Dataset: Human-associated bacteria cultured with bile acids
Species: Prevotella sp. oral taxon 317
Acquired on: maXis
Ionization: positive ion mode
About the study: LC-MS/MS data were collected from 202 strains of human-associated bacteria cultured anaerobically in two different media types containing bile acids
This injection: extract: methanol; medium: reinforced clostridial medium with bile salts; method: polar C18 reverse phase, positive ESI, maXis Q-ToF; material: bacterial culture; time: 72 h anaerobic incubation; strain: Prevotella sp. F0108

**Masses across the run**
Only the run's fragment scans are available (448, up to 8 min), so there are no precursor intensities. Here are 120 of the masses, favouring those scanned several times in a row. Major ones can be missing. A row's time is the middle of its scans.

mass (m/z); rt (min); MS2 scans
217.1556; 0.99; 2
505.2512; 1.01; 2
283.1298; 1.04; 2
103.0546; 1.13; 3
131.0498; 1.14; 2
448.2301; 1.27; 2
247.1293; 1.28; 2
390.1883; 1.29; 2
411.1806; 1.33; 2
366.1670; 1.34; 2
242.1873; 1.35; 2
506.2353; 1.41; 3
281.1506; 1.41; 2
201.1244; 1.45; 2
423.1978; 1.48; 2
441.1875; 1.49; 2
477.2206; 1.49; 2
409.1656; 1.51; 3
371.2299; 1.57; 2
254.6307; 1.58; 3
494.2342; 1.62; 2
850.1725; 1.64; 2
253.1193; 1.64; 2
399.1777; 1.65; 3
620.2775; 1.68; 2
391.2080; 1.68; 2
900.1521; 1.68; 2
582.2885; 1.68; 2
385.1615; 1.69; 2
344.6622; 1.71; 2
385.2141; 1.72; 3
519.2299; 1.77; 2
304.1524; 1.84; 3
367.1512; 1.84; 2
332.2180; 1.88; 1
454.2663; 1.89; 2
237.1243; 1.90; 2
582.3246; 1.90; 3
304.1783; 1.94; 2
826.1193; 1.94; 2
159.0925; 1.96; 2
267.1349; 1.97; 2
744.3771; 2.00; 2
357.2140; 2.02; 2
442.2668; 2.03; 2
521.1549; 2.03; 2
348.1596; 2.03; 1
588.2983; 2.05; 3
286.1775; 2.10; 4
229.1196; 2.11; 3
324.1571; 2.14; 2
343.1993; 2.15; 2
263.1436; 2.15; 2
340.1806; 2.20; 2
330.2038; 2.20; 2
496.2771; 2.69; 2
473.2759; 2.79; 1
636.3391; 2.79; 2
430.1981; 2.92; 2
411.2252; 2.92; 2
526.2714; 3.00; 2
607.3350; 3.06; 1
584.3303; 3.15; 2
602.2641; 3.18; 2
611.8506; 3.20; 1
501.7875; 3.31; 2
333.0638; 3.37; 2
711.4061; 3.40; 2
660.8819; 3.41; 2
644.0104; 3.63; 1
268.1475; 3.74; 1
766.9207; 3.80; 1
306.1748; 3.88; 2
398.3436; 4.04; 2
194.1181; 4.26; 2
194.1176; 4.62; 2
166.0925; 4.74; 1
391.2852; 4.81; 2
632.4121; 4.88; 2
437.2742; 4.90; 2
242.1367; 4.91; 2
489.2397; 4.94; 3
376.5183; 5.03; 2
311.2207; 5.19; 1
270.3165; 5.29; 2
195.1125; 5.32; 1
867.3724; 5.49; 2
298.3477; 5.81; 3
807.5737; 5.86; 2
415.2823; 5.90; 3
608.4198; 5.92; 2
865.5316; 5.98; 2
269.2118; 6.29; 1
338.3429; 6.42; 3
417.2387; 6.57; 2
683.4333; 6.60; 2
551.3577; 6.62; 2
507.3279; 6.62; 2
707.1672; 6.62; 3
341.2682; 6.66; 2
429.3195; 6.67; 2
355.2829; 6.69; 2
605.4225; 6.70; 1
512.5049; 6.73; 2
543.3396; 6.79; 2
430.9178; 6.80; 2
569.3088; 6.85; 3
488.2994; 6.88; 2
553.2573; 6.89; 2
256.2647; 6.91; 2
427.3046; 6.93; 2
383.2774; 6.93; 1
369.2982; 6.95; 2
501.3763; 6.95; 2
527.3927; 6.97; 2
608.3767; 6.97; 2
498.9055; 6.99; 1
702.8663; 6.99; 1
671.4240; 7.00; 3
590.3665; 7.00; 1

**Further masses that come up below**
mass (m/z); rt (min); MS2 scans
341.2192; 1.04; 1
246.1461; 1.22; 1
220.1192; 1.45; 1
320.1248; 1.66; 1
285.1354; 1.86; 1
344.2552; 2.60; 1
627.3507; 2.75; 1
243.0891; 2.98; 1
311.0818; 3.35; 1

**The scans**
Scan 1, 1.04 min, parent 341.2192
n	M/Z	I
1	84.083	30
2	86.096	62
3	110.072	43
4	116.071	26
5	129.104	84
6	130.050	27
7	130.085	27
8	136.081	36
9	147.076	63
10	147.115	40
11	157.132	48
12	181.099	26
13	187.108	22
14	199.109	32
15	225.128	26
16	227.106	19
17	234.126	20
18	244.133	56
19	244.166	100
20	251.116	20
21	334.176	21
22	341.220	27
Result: Tentatively prolylprolyllysine, NCCCCC(NC(=O)C1CCCN1C(=O)C1CCCN1)C(=O)O or a related isomer (C16H28N4O4, [M+H]+). This scan alone may not settle the call. (p = 0.69).
Possible structures for C16H28N4O4 [M+H]+ (probability): 0.32 prolylprolyllysine, NCCCCC(NC(=O)C1CCCN1C(=O)C1CCCN1)C(=O)O | 0.68 something else

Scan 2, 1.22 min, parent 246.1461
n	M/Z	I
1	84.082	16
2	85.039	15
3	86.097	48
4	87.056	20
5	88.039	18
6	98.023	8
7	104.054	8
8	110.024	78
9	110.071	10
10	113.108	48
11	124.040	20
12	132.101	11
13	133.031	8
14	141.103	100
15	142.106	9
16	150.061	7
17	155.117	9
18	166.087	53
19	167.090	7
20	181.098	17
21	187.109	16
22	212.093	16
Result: Tentatively Asn-Leu, CC(C)CC(NC(=O)C(N)CC(N)=O)C(=O)O or a related isomer (C10H19N3O4, [M+H]+). (p = 0.62)

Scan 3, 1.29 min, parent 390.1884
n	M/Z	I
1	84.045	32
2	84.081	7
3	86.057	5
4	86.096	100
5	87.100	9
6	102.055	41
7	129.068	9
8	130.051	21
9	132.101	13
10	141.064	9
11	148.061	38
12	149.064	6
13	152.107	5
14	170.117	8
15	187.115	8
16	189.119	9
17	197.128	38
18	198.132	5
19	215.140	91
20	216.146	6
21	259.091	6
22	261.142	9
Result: Tentatively Glu-Leu-Glu, CC(C)CC(NC(=O)C(N)CCC(=O)O)C(=O)NC(CCC(=O)O)C(=O)O or a related isomer (C16H27N3O8, [M+H]+). (p = 0.60)

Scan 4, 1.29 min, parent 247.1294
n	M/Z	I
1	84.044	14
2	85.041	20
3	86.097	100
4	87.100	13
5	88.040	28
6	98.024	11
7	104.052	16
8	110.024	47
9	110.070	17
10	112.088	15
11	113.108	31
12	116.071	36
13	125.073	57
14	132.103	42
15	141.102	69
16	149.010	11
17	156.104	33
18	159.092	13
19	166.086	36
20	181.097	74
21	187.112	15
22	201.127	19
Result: [M+H]+ of C10H18N2O5; probably aspartylleucine, CC(C)CC(NC(=O)C(N)CC(=O)O)C(=O)O or a near isomer. (p = 0.77). Class: Carboxylic acids and derivatives.
Possible structures for C10H18N2O5 [M+H]+ (probability): 0.36 aspartylleucine, CC(C)CC(NC(=O)C(N)CC(=O)O)C(=O)O | 0.04 Asp-Ile, CCC(C)C(NC(=O)C(N)CC(=O)O)C(=O)O | 0.60 something else

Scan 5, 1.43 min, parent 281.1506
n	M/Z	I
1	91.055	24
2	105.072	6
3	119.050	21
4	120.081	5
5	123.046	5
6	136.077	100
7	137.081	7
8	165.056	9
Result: C14H20N2O4, [M+H]+: Tyrosyl-Valine or an isomer (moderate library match). CC(C)C(NC(=O)C(N)Cc1ccc(O)cc1)C(=O)O

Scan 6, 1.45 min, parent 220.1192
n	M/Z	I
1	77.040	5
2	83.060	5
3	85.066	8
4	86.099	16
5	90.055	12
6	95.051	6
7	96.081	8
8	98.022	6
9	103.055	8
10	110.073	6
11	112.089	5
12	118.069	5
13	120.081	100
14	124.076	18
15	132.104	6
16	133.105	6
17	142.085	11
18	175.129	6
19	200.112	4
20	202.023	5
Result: [M+H]+ of C9H17NO5, probably pantothenic acid, CC(C)(CO)C(O)C(=O)NCCC(=O)O. This scan alone may not settle the call. (p = 0.80).
Possible structures for C9H17NO5 [M+H]+ (probability): 0.80 pantothenic acid, CC(C)(CO)C(O)C(=O)NCCC(=O)O | 0.20 something else

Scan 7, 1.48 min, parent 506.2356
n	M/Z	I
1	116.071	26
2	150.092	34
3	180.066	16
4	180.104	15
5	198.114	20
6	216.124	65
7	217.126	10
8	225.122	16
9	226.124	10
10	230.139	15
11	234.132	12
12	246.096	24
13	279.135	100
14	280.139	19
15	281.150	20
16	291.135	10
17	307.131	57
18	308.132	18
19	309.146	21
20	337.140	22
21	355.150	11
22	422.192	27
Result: Likely formula C21H35N3O11 ([M+H]+, ion C21H36N3O11+). (p = 0.75).
Possible structures for C21H35N3O11 [M+H]+ (probability): 0.13 CC(C)C(NCC(=O)C(O)C(O)C(O)CO)C(=O)NC(CCC(=O)O)C(=O)N1CCCC1C(=O)O (in silico) | 0.87 something else

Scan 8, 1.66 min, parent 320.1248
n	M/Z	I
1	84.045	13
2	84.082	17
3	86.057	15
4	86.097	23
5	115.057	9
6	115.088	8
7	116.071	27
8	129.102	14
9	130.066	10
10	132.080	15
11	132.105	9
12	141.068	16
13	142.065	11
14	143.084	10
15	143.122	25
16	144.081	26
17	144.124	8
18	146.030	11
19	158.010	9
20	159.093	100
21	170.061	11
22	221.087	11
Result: [M+H]+ of C15H17N3O5; probably Tryptophyl-Aspartate, NC(Cc1c[nH]c2ccccc12)C(=O)NC(CC(=O)O)C(=O)O or a near isomer. (p = 0.70)

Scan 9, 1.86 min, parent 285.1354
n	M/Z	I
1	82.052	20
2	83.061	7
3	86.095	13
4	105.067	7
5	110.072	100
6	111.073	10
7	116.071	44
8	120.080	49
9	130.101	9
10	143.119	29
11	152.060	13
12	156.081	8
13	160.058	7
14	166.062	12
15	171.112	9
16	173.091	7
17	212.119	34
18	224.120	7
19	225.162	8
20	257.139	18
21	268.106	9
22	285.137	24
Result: Tentatively CYCLO(-HIS-PHE), O=C1NC(Cc2cnc[nH]2)C(=O)NC1Cc1ccccc1 or a related isomer (C15H16N4O2, [M+H]+). (p = 0.58)

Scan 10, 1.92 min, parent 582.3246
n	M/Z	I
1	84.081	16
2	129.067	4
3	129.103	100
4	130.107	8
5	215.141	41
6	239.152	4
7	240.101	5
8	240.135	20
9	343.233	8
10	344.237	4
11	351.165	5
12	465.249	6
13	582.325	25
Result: Likely formula C26H43N7O8 ([M+H]+, ion C26H44N7O8+). (p = 0.97) Class: Polypeptides.

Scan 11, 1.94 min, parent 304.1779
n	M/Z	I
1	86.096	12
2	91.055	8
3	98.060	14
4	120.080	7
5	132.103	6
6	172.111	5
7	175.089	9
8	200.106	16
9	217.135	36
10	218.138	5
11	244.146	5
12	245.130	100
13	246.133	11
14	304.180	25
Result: [M+H]+ of C15H21N5O2; probably N=C(N)NCCCC1NC(=O)C(Cc2ccccc2)NC1=O or a near isomer. (p = 0.74)

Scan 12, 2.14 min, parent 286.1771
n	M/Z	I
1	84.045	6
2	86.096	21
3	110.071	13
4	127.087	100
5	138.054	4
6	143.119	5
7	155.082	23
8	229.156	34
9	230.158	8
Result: Likely formula C13H23N3O4 ([M+H]+, ion C13H24N3O4+). (p = 0.95).
Possible structures for C13H23N3O4 [M+H]+ (probability): 0.15 Gly-Pro-Ile, CCC(C)C(NC(=O)C1CCCN1C(=O)CN)C(=O)O | 0.13 Gly-Pro-Leu, CC(C)CC(NC(=O)C1CCCN1C(=O)CN)C(=O)O | 0.72 something else

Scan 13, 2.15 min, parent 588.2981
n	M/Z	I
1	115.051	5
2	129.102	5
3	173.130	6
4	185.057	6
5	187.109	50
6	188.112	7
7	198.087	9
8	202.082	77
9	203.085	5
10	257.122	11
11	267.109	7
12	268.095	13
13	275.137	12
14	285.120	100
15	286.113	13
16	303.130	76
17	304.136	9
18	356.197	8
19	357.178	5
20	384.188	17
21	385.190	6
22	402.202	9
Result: Likely formula C24H41N7O10 ([M+H]+, ion C24H42N7O10+). (p = 0.94) Class: Carboxylic acids and derivatives.

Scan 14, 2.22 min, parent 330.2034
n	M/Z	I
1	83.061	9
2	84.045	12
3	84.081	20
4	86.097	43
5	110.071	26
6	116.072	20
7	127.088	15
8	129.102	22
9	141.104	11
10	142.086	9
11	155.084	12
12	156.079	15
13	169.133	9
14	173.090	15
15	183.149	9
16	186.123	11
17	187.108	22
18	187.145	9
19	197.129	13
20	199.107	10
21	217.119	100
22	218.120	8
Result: Likely formula C15H27N3O5 ([M+H]+, ion C15H28N3O5+). (p = 0.95)

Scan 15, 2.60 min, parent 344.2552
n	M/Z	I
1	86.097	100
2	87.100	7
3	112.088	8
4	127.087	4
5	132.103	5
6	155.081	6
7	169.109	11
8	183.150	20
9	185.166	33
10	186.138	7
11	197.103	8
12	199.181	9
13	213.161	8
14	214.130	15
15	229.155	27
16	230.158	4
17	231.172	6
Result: Tentatively Leu-Val-Ile, CCC(C)C(NC(=O)C(NC(=O)C(N)CC(C)C)C(C)C)C(=O)O or a related isomer (C17H33N3O4, [M+H]+). (p = 0.51)

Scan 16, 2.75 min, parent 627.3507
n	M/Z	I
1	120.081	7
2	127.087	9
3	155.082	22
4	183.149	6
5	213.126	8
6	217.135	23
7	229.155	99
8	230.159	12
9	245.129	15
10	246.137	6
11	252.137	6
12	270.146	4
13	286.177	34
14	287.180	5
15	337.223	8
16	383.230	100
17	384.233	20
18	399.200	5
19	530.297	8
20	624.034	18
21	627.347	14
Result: [M+H]+ of C32H46N6O7; probably Isoleucine, L-prolyl-phenylalanyl-prolylglycyl-prolyl-, CCC(C)C(NC(=O)C1CCCN1C(=O)CNC(=O)C1CCCN1C(=O)C(Cc1ccccc1)NC(=O)C1CCCN1)C(=O)O or a near isomer. (p = 0.70)

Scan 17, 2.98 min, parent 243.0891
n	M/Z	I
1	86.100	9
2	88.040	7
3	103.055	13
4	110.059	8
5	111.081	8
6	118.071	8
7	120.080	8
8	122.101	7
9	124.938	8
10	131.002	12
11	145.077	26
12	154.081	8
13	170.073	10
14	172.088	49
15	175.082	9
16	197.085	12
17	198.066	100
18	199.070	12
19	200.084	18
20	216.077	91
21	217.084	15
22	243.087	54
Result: Mass differences fit HCN to 216.077, HNCO to 200.084. [M+H]+ of C12H10N4O2, probably lumichrome, Cc1cc2nc3[nH]c(=O)[nH]c(=O)c3nc2cc1C. (p = 0.82).
Possible structures for C12H10N4O2 [M+H]+ (probability): 0.82 lumichrome, Cc1cc2nc3[nH]c(=O)[nH]c(=O)c3nc2cc1C | 0.18 something else

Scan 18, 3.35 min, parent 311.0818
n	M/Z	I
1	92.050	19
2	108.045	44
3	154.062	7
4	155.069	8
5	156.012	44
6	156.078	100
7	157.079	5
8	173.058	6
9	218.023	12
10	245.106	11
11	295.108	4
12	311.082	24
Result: [M+H]+ of C12H14N4O4S, probably Sulfadimethoxine, COc1cc(NS(=O)(=O)c2ccc(N)cc2)nc(OC)n1. (p = 0.78).
Possible structures for C12H14N4O4S [M+H]+ (probability): 0.78 Sulfadimethoxine, COc1cc(NS(=O)(=O)c2ccc(N)cc2)nc(OC)n1 | 0.09 sulphamoprine, COc1cc(OC)nc(NS(=O)(=O)c2ccc(N)cc2)n1 | 0.05 Sulfadoxine, COc1ncnc(NS(=O)(=O)c2ccc(N)cc2)c1OC | 0.08 something else

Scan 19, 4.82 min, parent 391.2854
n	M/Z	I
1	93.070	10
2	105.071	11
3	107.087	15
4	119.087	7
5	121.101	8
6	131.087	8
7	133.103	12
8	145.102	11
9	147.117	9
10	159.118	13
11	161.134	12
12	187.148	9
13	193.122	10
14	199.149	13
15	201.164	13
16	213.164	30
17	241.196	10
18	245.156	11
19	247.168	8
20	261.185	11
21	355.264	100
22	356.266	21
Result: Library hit: cholic acid; C24H40O5; [M+H-H2O]+; CC(CCC(=O)O)C1CCC2C3C(O)CC4CC(O)CCC4(C)C3CC(O)C12C. The spectrum does not separate it from CC(CCC(=O)O)C1CCC2(O)C3C(O)CC4CC(O)CCC4(C)C3CCC12C.

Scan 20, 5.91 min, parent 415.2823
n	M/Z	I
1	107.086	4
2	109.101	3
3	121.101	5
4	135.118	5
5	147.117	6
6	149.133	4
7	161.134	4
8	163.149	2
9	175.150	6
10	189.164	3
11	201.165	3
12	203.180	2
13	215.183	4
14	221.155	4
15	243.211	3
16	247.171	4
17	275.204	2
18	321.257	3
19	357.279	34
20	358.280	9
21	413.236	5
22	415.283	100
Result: [M+Na]+ of C24H40O4. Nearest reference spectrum ChenoDeoxyCholic acid, CC(CCC(=O)O)C1CCC2C3C(O)CC4CC(O)CCC4(C)C3CCC12C; the fit is partial, so an isomer is as likely. Ambiguous: Deoxycholic acid (CC(CCC(=O)O)C1CCC2C3CCC4CC(O)CCC4(C)C3CC(O)C12C) fits too.

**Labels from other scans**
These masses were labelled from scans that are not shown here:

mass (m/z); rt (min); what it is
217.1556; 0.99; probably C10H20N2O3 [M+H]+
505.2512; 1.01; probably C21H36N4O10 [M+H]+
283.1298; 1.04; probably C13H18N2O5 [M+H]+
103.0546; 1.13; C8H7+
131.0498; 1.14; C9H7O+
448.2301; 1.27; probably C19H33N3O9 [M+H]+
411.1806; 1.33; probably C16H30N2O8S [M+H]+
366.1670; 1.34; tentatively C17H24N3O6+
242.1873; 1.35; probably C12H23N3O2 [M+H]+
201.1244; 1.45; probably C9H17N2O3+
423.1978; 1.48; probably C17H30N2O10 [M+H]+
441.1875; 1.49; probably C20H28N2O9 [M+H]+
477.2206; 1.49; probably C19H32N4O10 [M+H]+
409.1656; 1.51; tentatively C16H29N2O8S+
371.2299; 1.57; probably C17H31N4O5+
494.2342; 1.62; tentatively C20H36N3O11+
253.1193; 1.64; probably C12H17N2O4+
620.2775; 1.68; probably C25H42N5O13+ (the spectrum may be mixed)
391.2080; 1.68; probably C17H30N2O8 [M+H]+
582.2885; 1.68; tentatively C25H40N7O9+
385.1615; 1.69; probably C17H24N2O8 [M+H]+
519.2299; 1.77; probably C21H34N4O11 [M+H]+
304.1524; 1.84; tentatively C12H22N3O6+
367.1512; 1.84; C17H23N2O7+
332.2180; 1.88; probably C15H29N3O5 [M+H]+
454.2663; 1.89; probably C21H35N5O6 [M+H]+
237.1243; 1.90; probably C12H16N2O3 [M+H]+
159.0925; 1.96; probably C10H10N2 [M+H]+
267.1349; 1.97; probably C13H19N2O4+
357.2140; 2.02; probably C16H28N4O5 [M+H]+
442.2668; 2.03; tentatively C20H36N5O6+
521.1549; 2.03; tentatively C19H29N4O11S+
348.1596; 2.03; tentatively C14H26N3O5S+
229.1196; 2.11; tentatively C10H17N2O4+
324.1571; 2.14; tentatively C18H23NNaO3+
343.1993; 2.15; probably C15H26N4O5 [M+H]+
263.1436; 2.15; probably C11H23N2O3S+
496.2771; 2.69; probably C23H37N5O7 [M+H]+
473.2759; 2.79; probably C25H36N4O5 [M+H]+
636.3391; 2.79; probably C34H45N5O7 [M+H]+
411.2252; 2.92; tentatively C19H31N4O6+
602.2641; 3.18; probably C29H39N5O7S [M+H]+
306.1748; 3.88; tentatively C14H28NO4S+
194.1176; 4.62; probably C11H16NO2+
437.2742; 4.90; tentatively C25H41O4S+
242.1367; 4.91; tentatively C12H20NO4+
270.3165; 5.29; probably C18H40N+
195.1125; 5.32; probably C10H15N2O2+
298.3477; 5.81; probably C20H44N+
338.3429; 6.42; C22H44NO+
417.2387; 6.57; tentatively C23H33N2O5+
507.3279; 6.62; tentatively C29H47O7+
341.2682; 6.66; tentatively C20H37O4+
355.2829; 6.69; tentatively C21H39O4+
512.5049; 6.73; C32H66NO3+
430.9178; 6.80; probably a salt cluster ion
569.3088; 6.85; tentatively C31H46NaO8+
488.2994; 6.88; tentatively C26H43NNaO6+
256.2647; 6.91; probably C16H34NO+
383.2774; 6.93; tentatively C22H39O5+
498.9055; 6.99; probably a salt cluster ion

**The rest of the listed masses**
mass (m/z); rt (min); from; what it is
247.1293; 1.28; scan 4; likely aspartylleucine or an isomer, C10H18N2O5 [M+H]+
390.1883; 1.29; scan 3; tentatively Glu-Leu-Glu or an isomer, C16H27N3O8 [M+H]+
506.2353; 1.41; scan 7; probably C21H35N3O11 [M+H]+
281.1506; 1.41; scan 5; tentatively Tyrosyl-Valine or an isomer, C14H20N2O4 [M+H]+
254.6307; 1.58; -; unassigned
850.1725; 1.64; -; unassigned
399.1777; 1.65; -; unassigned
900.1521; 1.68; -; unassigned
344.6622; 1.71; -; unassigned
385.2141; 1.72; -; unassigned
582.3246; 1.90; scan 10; probably C26H43N7O8 [M+H]+
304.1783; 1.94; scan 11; likely N=C(N)NCCCC1NC(=O)C(Cc2ccccc2)NC1=O or an isomer, C15H21N5O2 [M+H]+
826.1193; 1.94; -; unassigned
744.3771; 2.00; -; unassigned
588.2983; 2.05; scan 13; probably C24H41N7O10 [M+H]+
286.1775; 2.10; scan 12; probably C13H23N3O4 [M+H]+
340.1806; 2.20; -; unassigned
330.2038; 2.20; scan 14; probably C15H27N3O5 [M+H]+
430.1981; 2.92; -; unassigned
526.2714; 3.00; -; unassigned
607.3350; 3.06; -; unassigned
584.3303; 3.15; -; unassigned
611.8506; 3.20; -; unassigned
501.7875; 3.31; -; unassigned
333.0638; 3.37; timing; probably [M+Na]+ of the molecule that gives 311.0818 (likely Sulfadimethoxine), often an added standard
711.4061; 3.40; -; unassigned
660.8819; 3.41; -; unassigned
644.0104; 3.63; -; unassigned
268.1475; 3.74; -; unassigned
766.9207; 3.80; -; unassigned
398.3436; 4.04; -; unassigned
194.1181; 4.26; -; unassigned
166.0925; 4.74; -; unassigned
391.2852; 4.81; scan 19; putatively cholic acid or an isomer, C24H40O5 [M+H-H2O]+
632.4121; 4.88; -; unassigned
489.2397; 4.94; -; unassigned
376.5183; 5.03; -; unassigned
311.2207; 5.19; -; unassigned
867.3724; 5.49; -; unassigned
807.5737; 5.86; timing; probably [2M+Na]+ of the molecule that gives 415.2823 (tentatively ChenoDeoxyCholic acid or an isomer)
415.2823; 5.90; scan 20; tentatively ChenoDeoxyCholic acid or an isomer, C24H40O4 [M+Na]+
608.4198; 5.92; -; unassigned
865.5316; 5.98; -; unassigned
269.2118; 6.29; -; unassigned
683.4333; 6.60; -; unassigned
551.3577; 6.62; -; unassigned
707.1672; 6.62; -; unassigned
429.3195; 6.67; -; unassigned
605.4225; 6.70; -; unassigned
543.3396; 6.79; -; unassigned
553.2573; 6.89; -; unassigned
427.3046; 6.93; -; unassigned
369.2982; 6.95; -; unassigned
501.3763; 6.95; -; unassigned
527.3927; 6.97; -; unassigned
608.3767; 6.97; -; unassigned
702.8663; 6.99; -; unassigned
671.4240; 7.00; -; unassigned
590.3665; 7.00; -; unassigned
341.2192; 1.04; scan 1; tentatively prolylprolyllysine or an isomer, C16H28N4O4 [M+H]+
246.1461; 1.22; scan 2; tentatively Asn-Leu or an isomer, C10H19N3O4 [M+H]+
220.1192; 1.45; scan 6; likely pantothenic acid, C9H17NO5 [M+H]+
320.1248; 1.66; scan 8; likely Tryptophyl-Aspartate or an isomer, C15H17N3O5 [M+H]+
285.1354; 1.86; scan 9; tentatively CYCLO(-HIS-PHE) or an isomer, C15H16N4O2 [M+H]+
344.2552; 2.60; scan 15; tentatively Leu-Val-Ile or an isomer, C17H33N3O4 [M+H]+
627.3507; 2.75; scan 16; likely Isoleucine, L-prolyl-phenylalanyl-prolylglycyl-prolyl- or an isomer, C32H46N6O7 [M+H]+
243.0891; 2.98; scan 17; likely lumichrome, C12H10N4O2 [M+H]+
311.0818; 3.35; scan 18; likely Sulfadimethoxine, C12H14N4O4S [M+H]+, often an added standard

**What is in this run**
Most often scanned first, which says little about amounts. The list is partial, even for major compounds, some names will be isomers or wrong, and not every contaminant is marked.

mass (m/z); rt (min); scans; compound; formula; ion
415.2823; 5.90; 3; tentatively ChenoDeoxyCholic acid or an isomer; C24H40O4; [M+Na]+
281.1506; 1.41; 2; tentatively Tyrosyl-Valine or an isomer; C14H20N2O4; [M+H]+
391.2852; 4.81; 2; putatively cholic acid or an isomer; C24H40O5; [M+H-H2O]+
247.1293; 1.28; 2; likely aspartylleucine or an isomer; C10H18N2O5; [M+H]+
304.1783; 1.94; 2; likely N=C(N)NCCCC1NC(=O)C(Cc2ccccc2)NC1=O or an isomer; C15H21N5O2; [M+H]+
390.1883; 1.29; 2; tentatively Glu-Leu-Glu or an isomer; C16H27N3O8; [M+H]+
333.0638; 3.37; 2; likely Sulfadimethoxine, often an added standard; C12H14N4O4S; probably [M+Na]+
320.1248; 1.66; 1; likely Tryptophyl-Aspartate or an isomer; C15H17N3O5; [M+H]+
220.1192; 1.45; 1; likely pantothenic acid; C9H17NO5; [M+H]+
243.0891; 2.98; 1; likely lumichrome; C12H10N4O2; [M+H]+
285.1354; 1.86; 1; tentatively CYCLO(-HIS-PHE) or an isomer; C15H16N4O2; [M+H]+
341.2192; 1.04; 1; tentatively prolylprolyllysine or an isomer; C16H28N4O4; [M+H]+
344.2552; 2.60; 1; tentatively Leu-Val-Ile or an isomer; C17H33N3O4; [M+H]+
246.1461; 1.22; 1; tentatively Asn-Leu or an isomer; C10H19N3O4; [M+H]+
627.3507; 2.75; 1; likely Isoleucine, L-prolyl-phenylalanyl-prolylglycyl-prolyl- or an isomer; C32H46N6O7; [M+H]+